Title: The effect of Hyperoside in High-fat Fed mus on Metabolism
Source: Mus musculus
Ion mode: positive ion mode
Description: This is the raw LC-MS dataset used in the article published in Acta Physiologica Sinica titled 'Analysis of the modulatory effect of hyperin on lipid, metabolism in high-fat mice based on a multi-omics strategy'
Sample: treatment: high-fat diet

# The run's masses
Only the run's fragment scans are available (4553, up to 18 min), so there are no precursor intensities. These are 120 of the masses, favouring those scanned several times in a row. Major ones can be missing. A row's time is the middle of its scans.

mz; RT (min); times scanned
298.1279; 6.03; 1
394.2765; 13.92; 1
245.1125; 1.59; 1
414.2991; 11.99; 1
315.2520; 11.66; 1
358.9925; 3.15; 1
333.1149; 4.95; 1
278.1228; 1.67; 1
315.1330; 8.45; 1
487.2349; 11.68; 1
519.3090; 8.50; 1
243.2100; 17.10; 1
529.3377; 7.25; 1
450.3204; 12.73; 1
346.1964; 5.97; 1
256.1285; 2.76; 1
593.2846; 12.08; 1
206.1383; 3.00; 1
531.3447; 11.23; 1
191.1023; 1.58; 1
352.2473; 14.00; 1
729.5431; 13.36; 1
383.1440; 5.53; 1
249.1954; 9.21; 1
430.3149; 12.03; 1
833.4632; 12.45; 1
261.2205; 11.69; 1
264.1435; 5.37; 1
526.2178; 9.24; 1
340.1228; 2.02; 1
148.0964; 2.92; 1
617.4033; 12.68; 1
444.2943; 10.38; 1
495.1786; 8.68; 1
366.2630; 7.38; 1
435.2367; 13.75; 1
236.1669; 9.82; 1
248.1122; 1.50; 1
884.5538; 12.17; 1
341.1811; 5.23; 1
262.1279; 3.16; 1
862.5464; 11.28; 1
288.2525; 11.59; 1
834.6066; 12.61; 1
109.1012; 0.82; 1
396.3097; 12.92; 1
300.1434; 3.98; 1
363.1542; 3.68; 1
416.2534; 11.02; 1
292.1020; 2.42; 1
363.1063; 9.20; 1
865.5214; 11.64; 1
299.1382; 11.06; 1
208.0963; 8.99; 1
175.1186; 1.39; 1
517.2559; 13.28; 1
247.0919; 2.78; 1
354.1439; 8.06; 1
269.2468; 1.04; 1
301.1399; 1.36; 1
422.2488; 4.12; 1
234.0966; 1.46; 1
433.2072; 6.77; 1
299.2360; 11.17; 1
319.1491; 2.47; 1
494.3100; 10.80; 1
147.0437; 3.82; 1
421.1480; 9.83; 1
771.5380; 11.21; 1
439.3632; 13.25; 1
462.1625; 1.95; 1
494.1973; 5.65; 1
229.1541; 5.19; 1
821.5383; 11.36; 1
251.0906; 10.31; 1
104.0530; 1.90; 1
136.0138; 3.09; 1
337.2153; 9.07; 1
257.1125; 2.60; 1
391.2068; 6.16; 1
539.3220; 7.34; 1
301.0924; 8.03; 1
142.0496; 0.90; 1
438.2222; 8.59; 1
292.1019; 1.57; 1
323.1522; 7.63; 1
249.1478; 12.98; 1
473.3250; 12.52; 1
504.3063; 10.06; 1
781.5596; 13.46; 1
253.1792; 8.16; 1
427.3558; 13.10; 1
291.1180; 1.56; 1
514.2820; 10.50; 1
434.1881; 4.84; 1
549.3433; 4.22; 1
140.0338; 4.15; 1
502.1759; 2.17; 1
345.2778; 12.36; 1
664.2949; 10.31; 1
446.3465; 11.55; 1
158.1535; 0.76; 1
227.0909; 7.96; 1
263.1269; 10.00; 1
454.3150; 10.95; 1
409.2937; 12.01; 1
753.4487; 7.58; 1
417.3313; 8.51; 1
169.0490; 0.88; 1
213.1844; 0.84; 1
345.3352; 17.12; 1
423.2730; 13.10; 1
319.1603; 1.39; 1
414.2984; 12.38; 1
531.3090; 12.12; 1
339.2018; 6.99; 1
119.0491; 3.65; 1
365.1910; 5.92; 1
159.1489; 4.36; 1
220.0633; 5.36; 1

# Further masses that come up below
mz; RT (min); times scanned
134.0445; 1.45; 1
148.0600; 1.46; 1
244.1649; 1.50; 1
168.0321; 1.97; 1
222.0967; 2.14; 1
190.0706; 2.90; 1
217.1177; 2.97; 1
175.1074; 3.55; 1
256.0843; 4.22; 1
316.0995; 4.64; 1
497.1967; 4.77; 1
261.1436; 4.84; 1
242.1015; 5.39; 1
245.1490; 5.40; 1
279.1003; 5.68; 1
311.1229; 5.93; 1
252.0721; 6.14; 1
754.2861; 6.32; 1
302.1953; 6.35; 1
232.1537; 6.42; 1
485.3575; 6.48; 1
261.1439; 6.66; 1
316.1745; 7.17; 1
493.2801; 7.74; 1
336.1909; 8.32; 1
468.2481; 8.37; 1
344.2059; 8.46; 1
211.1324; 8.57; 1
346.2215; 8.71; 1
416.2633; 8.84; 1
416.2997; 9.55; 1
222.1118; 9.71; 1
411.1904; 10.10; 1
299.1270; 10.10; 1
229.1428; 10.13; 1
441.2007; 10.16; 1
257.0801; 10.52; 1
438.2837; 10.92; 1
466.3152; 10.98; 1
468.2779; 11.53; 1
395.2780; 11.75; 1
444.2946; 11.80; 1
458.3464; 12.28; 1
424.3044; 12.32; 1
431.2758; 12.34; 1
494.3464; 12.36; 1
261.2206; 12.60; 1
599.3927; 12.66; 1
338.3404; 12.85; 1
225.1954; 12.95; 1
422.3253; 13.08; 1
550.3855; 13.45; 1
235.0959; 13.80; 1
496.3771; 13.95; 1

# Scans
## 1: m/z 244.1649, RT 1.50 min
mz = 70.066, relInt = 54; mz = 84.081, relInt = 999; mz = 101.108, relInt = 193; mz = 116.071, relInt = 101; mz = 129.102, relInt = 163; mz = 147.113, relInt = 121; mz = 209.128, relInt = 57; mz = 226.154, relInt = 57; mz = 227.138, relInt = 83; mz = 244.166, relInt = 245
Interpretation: Level 3: C11H21N3O3 | [M+H]+ | Lysylproline or isomer | NCCCCC(N)C(=O)N1CCCC1C(=O)O. Compound class: Organic acids and derivatives / Carboxylic acids and derivatives.

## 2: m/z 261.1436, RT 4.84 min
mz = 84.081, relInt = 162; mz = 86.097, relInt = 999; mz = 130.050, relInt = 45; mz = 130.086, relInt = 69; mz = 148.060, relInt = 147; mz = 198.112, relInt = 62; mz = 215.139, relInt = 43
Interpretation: Tentative: Leu-Glu (C11H20N2O5, [M+H]+), C(CCC(=O)O)(NC(=O)C(N)CC(C)C)C(=O)O, or a close isomer. (Organic acids and derivatives > Carboxylic acids and derivatives)

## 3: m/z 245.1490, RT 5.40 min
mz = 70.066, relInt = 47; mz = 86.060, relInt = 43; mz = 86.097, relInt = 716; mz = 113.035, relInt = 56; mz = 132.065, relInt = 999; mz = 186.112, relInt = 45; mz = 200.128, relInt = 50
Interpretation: Tentatively CC(C)CC(N)C(=O)N1CC(O)CC1C(=O)O or a related isomer (C11H20N2O4, [M+H]+). Likely class: Carboxylic acids and derivatives.

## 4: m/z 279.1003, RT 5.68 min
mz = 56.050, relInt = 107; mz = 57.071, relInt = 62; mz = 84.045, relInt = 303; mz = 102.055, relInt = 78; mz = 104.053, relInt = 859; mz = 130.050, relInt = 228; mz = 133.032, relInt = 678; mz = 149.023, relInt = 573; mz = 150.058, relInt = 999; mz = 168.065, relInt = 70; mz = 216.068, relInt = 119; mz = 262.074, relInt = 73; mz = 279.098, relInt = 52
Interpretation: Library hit: gamma-Glutamylmethionine; C10H18N2O5S; [M+H]+; CSCCC(N=C(O)CCC(N)C(=O)O)C(=O)O. (Carboxylic acids and derivatives)

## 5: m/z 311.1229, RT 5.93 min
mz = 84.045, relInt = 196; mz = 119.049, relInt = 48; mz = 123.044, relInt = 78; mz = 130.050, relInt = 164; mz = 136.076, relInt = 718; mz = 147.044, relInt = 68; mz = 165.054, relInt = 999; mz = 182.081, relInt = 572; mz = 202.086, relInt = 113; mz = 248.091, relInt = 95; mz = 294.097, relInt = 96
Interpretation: [M+H]+, C14H18N2O6, NC(CCC(=O)NC(Cc1ccc(O)cc1)C(=O)O)C(=O)O, Glutamyltyrosine [level 2]. (Organic acids and derivatives / Carboxylic acids and derivatives)

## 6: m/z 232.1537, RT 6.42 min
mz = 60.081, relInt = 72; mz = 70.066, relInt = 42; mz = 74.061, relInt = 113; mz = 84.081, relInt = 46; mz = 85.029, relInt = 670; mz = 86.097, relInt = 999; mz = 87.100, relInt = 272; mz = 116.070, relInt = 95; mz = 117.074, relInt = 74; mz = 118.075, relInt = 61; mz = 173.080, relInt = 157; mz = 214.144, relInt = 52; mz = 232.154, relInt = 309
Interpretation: Level 3: CAR 4:0 | C11H21NO4 | [M+H]+.

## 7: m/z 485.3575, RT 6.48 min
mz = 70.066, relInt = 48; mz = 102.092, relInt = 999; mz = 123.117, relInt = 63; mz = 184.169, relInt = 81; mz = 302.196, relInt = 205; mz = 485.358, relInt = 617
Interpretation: Likely CC1(C)CC(OC(=O)CCC(=O)OC2CC(C)(C)N(CCO)C(C)(C)C2)CC(C)(C)N1CCO (C26H48N2O6, [M+H]+). Likely class: Piperidines.
Chance of each structure for C26H48N2O6 [M+H]+:
CC1(C)CC(OC(=O)CCC(=O)OC2CC(C)(C)N(CCO)C(C)(C)C2)CC(C)(C)N1CCO 72%
CCON1C(C)(C)CC(OC(=O)CCC(=O)OC2CC(C)(C)N(OCC)C(C)(C)C2)CC1(C)C 4%
none of these 24%

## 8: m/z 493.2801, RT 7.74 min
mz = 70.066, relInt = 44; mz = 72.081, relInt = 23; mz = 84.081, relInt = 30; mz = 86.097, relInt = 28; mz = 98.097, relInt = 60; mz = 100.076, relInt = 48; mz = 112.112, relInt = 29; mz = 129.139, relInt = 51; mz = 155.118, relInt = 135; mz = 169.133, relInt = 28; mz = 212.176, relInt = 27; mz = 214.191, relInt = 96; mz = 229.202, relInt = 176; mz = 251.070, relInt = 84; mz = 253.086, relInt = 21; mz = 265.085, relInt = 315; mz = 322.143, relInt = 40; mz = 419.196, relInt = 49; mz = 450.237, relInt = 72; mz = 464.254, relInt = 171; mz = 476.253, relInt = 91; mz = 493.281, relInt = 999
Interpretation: Tentatively O=C1C2c3cc(ccc3OC2c2ccc(O)cc2)C2CC(O)=NCCCN1CCCCNCCCN2 or a related isomer (C28H36N4O4, [M+H]+). Likely class: 2-arylbenzofuran flavonoids.
Chance of each structure for C28H36N4O4 [M+H]+:
O=C1C2c3cc(ccc3OC2c2ccc(O)cc2)C2CC(O)=NCCCN1CCCCNCCCN2 35%
O=C1CC2NCCCNCCCCN(CCCN1)C(=O)C=Cc1ccc(O)c(c1)Oc1ccc2cc1 12%
O=C1CC2NCCCNCCCCN(CCCN1)C(=O)C1c3c(cccc32)OC1c1ccc(O)cc1 11%
O=C1CC2NCCCCNCCCN(CCCN1)C(=O)C1c3cc2ccc3OC1c1ccc(O)cc1 6%
none of these 36%

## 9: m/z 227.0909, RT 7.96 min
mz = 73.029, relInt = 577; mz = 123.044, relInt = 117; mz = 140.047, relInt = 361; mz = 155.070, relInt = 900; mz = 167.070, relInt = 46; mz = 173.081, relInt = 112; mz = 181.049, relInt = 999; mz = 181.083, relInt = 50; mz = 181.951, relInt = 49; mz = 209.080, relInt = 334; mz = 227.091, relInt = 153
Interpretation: Precursor loses H2O to 209.080, C2H6O to 181.049. Likely COc1cc(C(=O)CCO)cc(OC)c1O (C11H14O5, [M+H]+). Likely class: Organooxygen compounds.
Chance of each structure for C11H14O5 [M+H]+:
COc1cc(C(=O)CCO)cc(OC)c1O 73%
none of these 27%

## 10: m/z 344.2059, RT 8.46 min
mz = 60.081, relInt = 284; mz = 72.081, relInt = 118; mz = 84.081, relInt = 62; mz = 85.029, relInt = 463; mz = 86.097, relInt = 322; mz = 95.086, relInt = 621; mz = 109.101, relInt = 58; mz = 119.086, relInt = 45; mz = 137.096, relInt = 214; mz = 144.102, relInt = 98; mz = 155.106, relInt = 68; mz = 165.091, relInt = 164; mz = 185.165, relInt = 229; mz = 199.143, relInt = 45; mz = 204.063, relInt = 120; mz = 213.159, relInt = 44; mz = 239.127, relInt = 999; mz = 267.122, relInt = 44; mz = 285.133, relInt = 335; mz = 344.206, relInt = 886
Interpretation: Fragments are those of a acylcarnitine. Mass fits CAR 10:2;O2, C17H29NO6, as [M+H]+.

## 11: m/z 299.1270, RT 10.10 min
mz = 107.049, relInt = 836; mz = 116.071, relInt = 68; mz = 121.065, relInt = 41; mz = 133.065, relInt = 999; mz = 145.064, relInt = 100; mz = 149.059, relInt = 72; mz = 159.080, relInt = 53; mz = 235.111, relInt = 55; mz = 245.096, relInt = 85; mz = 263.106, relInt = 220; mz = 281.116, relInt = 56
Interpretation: Enterolactone, C18H18O4, [M+H]+, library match (level 2). SMILES O=C1OCC(Cc2cccc(O)c2)C1Cc1cccc(O)c1. Belongs to Furanoid lignans.

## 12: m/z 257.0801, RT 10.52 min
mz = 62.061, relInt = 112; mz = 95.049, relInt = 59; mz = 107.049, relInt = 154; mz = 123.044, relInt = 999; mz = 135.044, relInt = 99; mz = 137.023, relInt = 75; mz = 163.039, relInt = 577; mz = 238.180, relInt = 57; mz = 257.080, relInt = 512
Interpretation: Likely Dihydrodaidzein, O=C1c2ccc(O)cc2OCC1c1ccc(O)cc1 (C15H12O4, [M+H]+). Likely class: Isoflavonoids.
Chance of each structure for C15H12O4 [M+H]+:
Dihydrodaidzein, O=C1c2ccc(O)cc2OCC1c1ccc(O)cc1 87%
4,6-dihydroxy-2-(4-hydroxyphenyl)-2,3-dihydroinden-1-one, O=C1c2cc(O)cc(O)c2CC1c1ccc(O)cc1 3%
none of these 10%

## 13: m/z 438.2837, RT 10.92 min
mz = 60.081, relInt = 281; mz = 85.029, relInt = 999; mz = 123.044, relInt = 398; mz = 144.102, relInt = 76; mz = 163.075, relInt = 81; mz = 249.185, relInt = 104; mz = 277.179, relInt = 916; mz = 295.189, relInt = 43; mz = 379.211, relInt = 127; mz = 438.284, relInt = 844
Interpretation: [M+H]+ of CAR 17:4;O2, C24H39NO6 (rule-based lipid annotation).

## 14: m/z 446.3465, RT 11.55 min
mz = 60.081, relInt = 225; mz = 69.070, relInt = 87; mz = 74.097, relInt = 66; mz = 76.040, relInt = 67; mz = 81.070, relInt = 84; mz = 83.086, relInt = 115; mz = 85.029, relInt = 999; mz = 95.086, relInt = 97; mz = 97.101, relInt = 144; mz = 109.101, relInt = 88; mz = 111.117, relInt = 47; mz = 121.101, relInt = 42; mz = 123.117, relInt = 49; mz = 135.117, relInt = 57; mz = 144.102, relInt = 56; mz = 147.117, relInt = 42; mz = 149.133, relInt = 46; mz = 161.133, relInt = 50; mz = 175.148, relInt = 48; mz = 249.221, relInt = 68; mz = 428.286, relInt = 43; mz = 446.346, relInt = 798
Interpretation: acylcarnitine; CAR 17:0;O2; C24H47NO6; [M+H]+.

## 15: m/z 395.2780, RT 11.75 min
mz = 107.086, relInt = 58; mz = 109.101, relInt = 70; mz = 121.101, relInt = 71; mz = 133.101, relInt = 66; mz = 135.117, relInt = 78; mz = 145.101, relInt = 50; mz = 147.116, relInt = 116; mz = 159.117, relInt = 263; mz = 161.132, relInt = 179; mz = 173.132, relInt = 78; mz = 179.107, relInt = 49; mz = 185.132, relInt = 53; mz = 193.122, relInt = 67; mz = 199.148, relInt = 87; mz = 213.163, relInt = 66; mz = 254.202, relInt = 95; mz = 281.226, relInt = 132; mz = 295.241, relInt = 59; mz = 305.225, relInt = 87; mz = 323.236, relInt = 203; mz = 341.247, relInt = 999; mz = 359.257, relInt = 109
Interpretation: Precursor loses 2 H2O to 359.257, 3 H2O to 341.247. [M+H]+ of C23H38O5; probably Norcholic acid, CC(CC(=O)O)C1CCC2C3C(O)CC4CC(O)CCC4(C)C3CC(O)C12C or a near isomer. Likely class: Steroids and steroid derivatives.
Chance of each structure for C23H38O5 [M+H]+:
Norcholic acid, CC(CC(=O)O)C1CCC2C3C(O)CC4CC(O)CCC4(C)C3CC(O)C12C 26%
Noravicholic acid, CC(CC(=O)O)C1C(O)CC2C3C(O)CC4CC(O)CCC4(C)C3CCC21C 20%
Norhyocholic acid, CC(CC(=O)O)C1CCC2C3C(O)C(O)C4CC(O)CCC4(C)C3CCC12C 7%
none of these 47%

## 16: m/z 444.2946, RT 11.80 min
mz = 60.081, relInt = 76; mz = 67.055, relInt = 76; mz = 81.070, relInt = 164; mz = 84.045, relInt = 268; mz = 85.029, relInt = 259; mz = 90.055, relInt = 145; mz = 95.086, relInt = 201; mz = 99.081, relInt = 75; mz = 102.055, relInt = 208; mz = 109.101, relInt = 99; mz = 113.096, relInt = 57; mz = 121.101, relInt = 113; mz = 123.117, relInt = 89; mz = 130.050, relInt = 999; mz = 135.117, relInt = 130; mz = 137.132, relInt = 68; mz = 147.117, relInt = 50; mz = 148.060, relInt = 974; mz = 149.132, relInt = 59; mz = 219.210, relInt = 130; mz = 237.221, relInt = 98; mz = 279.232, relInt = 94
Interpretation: Tentatively 2-(17-carboxyheptadecanoylamino)pentanedioic acid, O=C(O)CCCCCCCCCCCCCCCCC(=O)NC(CCC(=O)O)C(=O)O or a related isomer (C23H41NO7, [M+H]+). Likely class: Carboxylic acids and derivatives.
Chance of each structure for C23H41NO7 [M+H]+:
2-(17-carboxyheptadecanoylamino)pentanedioic acid, O=C(O)CCCCCCCCCCCCCCCCC(=O)NC(CCC(=O)O)C(=O)O 17%
O=C(O)CCC(NC(=O)CCCCCCCC1OC1CCCCCCCCO)C(=O)O (in silico) 5%
CCCCCCC(O)CC1OC1CCCCCCCC(=O)NC(CCC(=O)O)C(=O)O (in silico) 4%
none of these 74%

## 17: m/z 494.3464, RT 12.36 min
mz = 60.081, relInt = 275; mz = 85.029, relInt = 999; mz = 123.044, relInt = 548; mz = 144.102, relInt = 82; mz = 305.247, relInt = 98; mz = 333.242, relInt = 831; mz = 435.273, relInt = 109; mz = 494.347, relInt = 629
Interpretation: Fragments are those of a acylcarnitine. Mass fits CAR 21:4;O2, C28H47NO6, as [M+H]+.

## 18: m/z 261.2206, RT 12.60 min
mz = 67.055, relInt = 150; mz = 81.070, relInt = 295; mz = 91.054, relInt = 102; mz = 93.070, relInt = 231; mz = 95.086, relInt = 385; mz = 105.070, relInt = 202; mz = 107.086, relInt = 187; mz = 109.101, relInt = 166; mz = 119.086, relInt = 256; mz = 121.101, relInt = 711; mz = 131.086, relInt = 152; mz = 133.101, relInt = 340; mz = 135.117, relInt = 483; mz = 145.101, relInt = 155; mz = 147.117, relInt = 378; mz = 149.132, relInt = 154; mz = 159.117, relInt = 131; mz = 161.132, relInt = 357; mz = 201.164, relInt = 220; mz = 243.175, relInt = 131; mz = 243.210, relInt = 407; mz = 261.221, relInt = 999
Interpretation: Precursor loses H2O to 243.210. Tentatively the lipid FA 18:3 (C18H30O2, [M+H-H2O]+).

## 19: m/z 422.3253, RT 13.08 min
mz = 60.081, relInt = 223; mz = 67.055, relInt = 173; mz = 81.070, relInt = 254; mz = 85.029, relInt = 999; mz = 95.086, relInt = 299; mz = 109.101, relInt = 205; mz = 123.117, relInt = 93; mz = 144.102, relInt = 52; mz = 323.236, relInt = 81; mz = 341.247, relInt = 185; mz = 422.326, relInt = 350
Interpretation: acylcarnitine; CAR 18:3; C25H43NO4; [M+H]+.

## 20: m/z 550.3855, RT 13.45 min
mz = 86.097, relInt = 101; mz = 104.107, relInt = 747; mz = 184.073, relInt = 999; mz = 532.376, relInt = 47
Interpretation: Fragments are those of a lysophosphatidylcholine. Mass fits LPC 20:1, C28H56NO7P, as [M+H]+.

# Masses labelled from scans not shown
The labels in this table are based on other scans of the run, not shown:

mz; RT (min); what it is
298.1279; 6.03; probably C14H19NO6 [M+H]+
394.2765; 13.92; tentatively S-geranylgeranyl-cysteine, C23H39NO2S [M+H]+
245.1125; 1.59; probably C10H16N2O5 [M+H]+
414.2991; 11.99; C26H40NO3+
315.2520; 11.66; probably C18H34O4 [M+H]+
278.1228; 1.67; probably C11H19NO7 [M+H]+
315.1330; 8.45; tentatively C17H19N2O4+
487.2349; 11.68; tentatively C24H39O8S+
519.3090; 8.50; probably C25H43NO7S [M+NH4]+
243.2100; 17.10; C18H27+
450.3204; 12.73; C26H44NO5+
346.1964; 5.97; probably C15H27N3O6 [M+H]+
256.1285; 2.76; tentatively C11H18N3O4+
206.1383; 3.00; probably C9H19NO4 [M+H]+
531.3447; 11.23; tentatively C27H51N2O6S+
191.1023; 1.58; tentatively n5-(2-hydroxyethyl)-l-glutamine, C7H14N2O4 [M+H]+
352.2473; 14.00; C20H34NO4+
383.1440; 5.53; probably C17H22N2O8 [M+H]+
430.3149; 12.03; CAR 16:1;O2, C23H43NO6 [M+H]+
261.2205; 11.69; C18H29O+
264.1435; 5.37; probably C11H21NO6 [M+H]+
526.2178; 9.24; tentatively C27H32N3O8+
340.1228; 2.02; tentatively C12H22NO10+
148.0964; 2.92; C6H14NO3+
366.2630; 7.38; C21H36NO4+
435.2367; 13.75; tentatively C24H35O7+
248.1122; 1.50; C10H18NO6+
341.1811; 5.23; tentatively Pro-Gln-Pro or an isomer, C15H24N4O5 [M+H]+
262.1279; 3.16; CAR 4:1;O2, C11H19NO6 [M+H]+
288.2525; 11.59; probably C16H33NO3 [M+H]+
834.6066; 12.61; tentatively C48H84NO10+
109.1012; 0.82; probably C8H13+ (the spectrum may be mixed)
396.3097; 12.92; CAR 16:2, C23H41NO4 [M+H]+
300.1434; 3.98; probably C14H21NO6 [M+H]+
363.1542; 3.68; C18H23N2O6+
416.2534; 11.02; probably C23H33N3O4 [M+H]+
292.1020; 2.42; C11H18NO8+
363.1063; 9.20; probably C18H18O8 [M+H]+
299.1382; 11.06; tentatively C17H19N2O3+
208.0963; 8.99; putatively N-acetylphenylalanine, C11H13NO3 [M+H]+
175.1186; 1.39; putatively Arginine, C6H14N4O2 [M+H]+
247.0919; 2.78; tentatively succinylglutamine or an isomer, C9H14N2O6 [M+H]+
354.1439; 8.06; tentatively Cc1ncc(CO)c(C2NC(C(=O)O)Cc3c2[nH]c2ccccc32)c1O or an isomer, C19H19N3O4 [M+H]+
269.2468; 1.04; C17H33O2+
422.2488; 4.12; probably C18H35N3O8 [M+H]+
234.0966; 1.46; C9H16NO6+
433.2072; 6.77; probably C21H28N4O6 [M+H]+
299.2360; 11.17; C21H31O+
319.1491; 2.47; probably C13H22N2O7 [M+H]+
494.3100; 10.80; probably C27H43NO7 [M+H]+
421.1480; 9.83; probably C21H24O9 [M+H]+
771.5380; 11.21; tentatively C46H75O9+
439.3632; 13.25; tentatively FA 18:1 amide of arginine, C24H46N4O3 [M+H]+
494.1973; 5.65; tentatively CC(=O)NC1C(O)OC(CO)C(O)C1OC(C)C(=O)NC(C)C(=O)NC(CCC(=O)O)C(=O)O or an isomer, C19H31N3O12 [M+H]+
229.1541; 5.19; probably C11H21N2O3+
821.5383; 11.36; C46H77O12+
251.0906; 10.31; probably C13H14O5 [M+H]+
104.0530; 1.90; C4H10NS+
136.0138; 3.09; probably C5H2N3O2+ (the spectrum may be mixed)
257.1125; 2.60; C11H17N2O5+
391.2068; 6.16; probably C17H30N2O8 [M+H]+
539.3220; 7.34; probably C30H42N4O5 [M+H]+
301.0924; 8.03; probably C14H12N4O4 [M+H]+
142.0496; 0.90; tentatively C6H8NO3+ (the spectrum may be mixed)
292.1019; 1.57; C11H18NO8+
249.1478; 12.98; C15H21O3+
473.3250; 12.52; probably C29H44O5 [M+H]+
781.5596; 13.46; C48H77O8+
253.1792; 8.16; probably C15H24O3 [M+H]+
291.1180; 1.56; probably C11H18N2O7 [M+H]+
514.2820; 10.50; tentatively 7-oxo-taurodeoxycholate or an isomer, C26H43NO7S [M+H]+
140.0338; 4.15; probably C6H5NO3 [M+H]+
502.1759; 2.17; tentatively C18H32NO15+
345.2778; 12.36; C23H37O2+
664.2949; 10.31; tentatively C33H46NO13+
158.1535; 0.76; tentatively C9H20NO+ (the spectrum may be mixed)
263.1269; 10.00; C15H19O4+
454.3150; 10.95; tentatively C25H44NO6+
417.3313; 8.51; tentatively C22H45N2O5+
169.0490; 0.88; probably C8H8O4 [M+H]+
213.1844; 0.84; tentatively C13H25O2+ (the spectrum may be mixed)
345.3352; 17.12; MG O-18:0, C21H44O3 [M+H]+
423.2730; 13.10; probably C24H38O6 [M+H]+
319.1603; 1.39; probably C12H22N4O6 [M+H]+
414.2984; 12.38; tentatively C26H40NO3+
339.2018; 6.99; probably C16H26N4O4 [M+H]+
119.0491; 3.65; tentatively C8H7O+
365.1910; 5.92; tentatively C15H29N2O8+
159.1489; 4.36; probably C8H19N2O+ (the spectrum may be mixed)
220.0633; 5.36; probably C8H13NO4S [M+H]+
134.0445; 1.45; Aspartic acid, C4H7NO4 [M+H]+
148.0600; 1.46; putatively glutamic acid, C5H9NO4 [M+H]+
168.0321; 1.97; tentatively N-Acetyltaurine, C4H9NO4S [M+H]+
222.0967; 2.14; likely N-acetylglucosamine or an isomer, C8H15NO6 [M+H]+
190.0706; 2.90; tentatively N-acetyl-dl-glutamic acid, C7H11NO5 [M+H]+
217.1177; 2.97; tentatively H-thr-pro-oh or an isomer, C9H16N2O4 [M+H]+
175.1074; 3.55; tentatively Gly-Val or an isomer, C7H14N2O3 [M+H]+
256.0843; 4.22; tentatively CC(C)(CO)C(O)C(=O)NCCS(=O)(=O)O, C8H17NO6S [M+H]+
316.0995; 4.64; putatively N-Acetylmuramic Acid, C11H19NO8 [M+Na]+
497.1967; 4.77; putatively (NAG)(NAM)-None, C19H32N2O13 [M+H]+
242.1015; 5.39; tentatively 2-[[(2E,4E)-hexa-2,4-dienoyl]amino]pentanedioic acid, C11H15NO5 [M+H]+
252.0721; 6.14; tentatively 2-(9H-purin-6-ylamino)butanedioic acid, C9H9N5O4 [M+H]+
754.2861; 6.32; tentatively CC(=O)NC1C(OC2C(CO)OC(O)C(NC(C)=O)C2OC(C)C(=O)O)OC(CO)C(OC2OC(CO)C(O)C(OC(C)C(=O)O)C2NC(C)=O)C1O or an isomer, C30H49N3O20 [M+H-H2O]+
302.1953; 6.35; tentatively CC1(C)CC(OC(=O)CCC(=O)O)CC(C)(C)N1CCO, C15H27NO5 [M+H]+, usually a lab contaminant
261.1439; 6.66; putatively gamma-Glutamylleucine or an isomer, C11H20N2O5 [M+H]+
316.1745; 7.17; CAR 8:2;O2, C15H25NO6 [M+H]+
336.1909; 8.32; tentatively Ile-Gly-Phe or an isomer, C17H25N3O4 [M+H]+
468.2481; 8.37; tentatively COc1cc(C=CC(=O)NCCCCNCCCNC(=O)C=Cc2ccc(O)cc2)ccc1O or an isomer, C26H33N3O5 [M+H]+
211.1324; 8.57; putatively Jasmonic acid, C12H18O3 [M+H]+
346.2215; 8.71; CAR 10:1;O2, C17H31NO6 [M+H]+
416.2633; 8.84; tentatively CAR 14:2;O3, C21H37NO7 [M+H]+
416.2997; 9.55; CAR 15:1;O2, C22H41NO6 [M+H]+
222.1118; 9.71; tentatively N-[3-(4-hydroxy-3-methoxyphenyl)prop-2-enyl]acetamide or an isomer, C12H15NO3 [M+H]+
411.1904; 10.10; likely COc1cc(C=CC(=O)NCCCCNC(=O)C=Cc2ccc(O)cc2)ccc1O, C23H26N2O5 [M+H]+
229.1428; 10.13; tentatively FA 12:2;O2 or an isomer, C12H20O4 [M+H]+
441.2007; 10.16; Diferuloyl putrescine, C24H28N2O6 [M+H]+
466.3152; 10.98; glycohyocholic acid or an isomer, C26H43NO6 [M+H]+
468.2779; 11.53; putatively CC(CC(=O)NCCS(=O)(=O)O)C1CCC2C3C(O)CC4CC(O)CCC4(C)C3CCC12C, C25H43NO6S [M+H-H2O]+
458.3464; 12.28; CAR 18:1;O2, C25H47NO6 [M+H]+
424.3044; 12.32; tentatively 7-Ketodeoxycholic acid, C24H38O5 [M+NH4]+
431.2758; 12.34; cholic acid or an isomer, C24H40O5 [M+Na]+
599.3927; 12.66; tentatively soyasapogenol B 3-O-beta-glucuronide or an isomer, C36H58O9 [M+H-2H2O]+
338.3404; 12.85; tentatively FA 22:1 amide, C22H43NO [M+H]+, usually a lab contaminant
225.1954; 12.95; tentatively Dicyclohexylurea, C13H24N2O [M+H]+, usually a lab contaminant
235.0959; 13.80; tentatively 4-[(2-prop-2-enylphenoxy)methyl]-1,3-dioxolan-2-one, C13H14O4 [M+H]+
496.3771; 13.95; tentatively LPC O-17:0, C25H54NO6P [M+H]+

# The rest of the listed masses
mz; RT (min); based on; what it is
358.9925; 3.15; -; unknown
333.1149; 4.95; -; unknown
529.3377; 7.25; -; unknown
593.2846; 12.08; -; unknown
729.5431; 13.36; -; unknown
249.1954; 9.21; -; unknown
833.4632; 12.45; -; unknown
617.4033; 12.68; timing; probably [M+H-H2O]+ of the molecule that gives 599.3927 (tentatively soyasapogenol B 3-O-beta-glucuronide or an isomer)
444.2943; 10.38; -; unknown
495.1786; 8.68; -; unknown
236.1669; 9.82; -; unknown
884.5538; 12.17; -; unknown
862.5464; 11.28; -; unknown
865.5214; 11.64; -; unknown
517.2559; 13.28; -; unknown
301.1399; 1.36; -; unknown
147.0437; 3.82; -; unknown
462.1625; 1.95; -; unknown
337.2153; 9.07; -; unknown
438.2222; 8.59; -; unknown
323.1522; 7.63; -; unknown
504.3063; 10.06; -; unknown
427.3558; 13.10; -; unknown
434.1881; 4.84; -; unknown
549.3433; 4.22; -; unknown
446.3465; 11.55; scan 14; CAR 17:0;O2, C24H47NO6 [M+H]+
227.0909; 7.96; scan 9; likely COc1cc(C(=O)CCO)cc(OC)c1O, C11H14O5 [M+H]+
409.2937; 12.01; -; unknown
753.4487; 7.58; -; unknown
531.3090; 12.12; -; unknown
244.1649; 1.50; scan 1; tentatively Lysylproline or an isomer, C11H21N3O3 [M+H]+
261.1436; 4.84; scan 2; tentatively Leu-Glu or an isomer, C11H20N2O5 [M+H]+
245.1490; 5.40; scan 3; tentatively CC(C)CC(N)C(=O)N1CC(O)CC1C(=O)O or an isomer, C11H20N2O4 [M+H]+
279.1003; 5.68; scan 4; putatively gamma-Glutamylmethionine, C10H18N2O5S [M+H]+
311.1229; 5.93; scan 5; putatively Glutamyltyrosine, C14H18N2O6 [M+H]+
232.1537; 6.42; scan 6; CAR 4:0, C11H21NO4 [M+H]+
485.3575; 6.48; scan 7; likely CC1(C)CC(OC(=O)CCC(=O)OC2CC(C)(C)N(CCO)C(C)(C)C2)CC(C)(C)N1CCO, C26H48N2O6 [M+H]+, usually a lab contaminant
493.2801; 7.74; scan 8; tentatively O=C1C2c3cc(ccc3OC2c2ccc(O)cc2)C2CC(O)=NCCCN1CCCCNCCCN2 or an isomer, C28H36N4O4 [M+H]+
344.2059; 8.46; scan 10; CAR 10:2;O2, C17H29NO6 [M+H]+
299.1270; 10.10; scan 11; putatively Enterolactone, C18H18O4 [M+H]+
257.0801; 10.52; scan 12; likely Dihydrodaidzein, C15H12O4 [M+H]+
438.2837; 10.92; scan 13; CAR 17:4;O2, C24H39NO6 [M+H]+
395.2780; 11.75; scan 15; likely Norcholic acid or an isomer, C23H38O5 [M+H]+
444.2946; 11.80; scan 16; tentatively 2-(17-carboxyheptadecanoylamino)pentanedioic acid or an isomer, C23H41NO7 [M+H]+
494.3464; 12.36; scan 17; CAR 21:4;O2, C28H47NO6 [M+H]+
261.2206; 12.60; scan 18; tentatively FA 18:3, C18H30O2 [M+H-H2O]+
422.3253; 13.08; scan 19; CAR 18:3, C25H43NO4 [M+H]+
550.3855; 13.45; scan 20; LPC 20:1, C28H56NO7P [M+H]+

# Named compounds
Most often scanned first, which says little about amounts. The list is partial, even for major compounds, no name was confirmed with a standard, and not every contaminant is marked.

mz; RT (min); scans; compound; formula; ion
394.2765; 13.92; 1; tentatively S-geranylgeranyl-cysteine; C23H39NO2S; [M+H]+
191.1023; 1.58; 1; tentatively n5-(2-hydroxyethyl)-l-glutamine; C7H14N2O4; [M+H]+
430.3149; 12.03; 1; CAR 16:1;O2; C23H43NO6; [M+H]+
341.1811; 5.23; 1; tentatively Pro-Gln-Pro or an isomer; C15H24N4O5; [M+H]+
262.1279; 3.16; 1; CAR 4:1;O2; C11H19NO6; [M+H]+
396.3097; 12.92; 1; CAR 16:2; C23H41NO4; [M+H]+
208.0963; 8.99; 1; putatively N-acetylphenylalanine; C11H13NO3; [M+H]+
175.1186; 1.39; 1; putatively Arginine; C6H14N4O2; [M+H]+
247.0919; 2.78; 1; tentatively succinylglutamine or an isomer; C9H14N2O6; [M+H]+
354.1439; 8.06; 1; tentatively Cc1ncc(CO)c(C2NC(C(=O)O)Cc3c2[nH]c2ccccc32)c1O or an isomer; C19H19N3O4; [M+H]+
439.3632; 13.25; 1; tentatively FA 18:1 amide of arginine; C24H46N4O3; [M+H]+
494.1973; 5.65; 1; tentatively CC(=O)NC1C(O)OC(CO)C(O)C1OC(C)C(=O)NC(C)C(=O)NC(CCC(=O)O)C(=O)O or an isomer; C19H31N3O12; [M+H]+
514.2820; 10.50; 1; tentatively 7-oxo-taurodeoxycholate or an isomer; C26H43NO7S; [M+H]+
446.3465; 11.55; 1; CAR 17:0;O2; C24H47NO6; [M+H]+
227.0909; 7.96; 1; likely COc1cc(C(=O)CCO)cc(OC)c1O; C11H14O5; [M+H]+
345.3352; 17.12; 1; MG O-18:0; C21H44O3; [M+H]+
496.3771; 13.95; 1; tentatively LPC O-17:0; C25H54NO6P; [M+H]+
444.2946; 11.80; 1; tentatively 2-(17-carboxyheptadecanoylamino)pentanedioic acid or an isomer; C23H41NO7; [M+H]+
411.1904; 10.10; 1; likely COc1cc(C=CC(=O)NCCCCNC(=O)C=Cc2ccc(O)cc2)ccc1O; C23H26N2O5; [M+H]+
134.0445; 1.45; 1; Aspartic acid; C4H7NO4; [M+H]+
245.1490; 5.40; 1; tentatively CC(C)CC(N)C(=O)N1CC(O)CC1C(=O)O or an isomer; C11H20N2O4; [M+H]+
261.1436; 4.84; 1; tentatively Leu-Glu or an isomer; C11H20N2O5; [M+H]+
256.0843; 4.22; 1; tentatively CC(C)(CO)C(O)C(=O)NCCS(=O)(=O)O; C8H17NO6S; [M+H]+
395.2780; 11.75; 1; likely Norcholic acid or an isomer; C23H38O5; [M+H]+
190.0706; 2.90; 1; tentatively N-acetyl-dl-glutamic acid; C7H11NO5; [M+H]+
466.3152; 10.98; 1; glycohyocholic acid or an isomer; C26H43NO6; [M+H]+
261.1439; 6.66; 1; putatively gamma-Glutamylleucine or an isomer; C11H20N2O5; [M+H]+
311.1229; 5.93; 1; putatively Glutamyltyrosine; C14H18N2O6; [M+H]+
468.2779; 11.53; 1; putatively CC(CC(=O)NCCS(=O)(=O)O)C1CCC2C3C(O)CC4CC(O)CCC4(C)C3CCC12C; C25H43NO6S; [M+H-H2O]+
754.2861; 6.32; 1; tentatively CC(=O)NC1C(OC2C(CO)OC(O)C(NC(C)=O)C2OC(C)C(=O)O)OC(CO)C(OC2OC(CO)C(O)C(OC(C)C(=O)O)C2NC(C)=O)C1O or an isomer; C30H49N3O20; [M+H-H2O]+
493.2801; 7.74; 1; tentatively O=C1C2c3cc(ccc3OC2c2ccc(O)cc2)C2CC(O)=NCCCN1CCCCNCCCN2 or an isomer; C28H36N4O4; [M+H]+
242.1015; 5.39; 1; tentatively 2-[[(2E,4E)-hexa-2,4-dienoyl]amino]pentanedioic acid; C11H15NO5; [M+H]+
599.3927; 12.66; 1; tentatively soyasapogenol B 3-O-beta-glucuronide or an isomer; C36H58O9; [M+H-2H2O]+
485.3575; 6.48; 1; likely CC1(C)CC(OC(=O)CCC(=O)OC2CC(C)(C)N(CCO)C(C)(C)C2)CC(C)(C)N1CCO, usually a lab contaminant; C26H48N2O6; [M+H]+
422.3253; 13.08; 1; CAR 18:3; C25H43NO4; [M+H]+
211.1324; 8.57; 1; putatively Jasmonic acid; C12H18O3; [M+H]+
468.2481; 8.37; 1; tentatively COc1cc(C=CC(=O)NCCCCNCCCNC(=O)C=Cc2ccc(O)cc2)ccc1O or an isomer; C26H33N3O5; [M+H]+
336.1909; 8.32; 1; tentatively Ile-Gly-Phe or an isomer; C17H25N3O4; [M+H]+
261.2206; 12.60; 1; tentatively FA 18:3; C18H30O2; [M+H-H2O]+
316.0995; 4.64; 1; putatively N-Acetylmuramic Acid; C11H19NO8; [M+Na]+
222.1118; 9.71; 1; tentatively N-[3-(4-hydroxy-3-methoxyphenyl)prop-2-enyl]acetamide or an isomer; C12H15NO3; [M+H]+
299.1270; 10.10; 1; putatively Enterolactone; C18H18O4; [M+H]+
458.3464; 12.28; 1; CAR 18:1;O2; C25H47NO6; [M+H]+
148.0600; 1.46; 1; putatively glutamic acid; C5H9NO4; [M+H]+
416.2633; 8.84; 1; tentatively CAR 14:2;O3; C21H37NO7; [M+H]+
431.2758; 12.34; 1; cholic acid or an isomer; C24H40O5; [M+Na]+
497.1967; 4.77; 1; putatively (NAG)(NAM)-None; C19H32N2O13; [M+H]+
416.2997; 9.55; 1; CAR 15:1;O2; C22H41NO6; [M+H]+
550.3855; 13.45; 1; LPC 20:1; C28H56NO7P; [M+H]+
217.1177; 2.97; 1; tentatively H-thr-pro-oh or an isomer; C9H16N2O4; [M+H]+
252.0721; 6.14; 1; tentatively 2-(9H-purin-6-ylamino)butanedioic acid; C9H9N5O4; [M+H]+
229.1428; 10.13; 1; tentatively FA 12:2;O2 or an isomer; C12H20O4; [M+H]+
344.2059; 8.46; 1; CAR 10:2;O2; C17H29NO6; [M+H]+
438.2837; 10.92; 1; CAR 17:4;O2; C24H39NO6; [M+H]+
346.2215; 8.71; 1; CAR 10:1;O2; C17H31NO6; [M+H]+
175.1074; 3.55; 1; tentatively Gly-Val or an isomer; C7H14N2O3; [M+H]+
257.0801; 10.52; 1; likely Dihydrodaidzein; C15H12O4; [M+H]+
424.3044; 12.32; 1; tentatively 7-Ketodeoxycholic acid; C24H38O5; [M+NH4]+
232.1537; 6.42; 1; CAR 4:0; C11H21NO4; [M+H]+
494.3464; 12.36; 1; CAR 21:4;O2; C28H47NO6; [M+H]+
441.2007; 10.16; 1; Diferuloyl putrescine; C24H28N2O6; [M+H]+
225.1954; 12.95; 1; tentatively Dicyclohexylurea, usually a lab contaminant; C13H24N2O; [M+H]+
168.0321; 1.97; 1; tentatively N-Acetyltaurine; C4H9NO4S; [M+H]+
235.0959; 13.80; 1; tentatively 4-[(2-prop-2-enylphenoxy)methyl]-1,3-dioxolan-2-one; C13H14O4; [M+H]+
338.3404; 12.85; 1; tentatively FA 22:1 amide, usually a lab contaminant; C22H43NO; [M+H]+
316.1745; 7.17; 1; CAR 8:2;O2; C15H25NO6; [M+H]+
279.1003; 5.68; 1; putatively gamma-Glutamylmethionine; C10H18N2O5S; [M+H]+
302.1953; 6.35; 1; tentatively CC1(C)CC(OC(=O)CCC(=O)O)CC(C)(C)N1CCO, usually a lab contaminant; C15H27NO5; [M+H]+
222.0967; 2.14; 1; likely N-acetylglucosamine or an isomer; C8H15NO6; [M+H]+
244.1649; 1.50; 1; tentatively Lysylproline or an isomer; C11H21N3O3; [M+H]+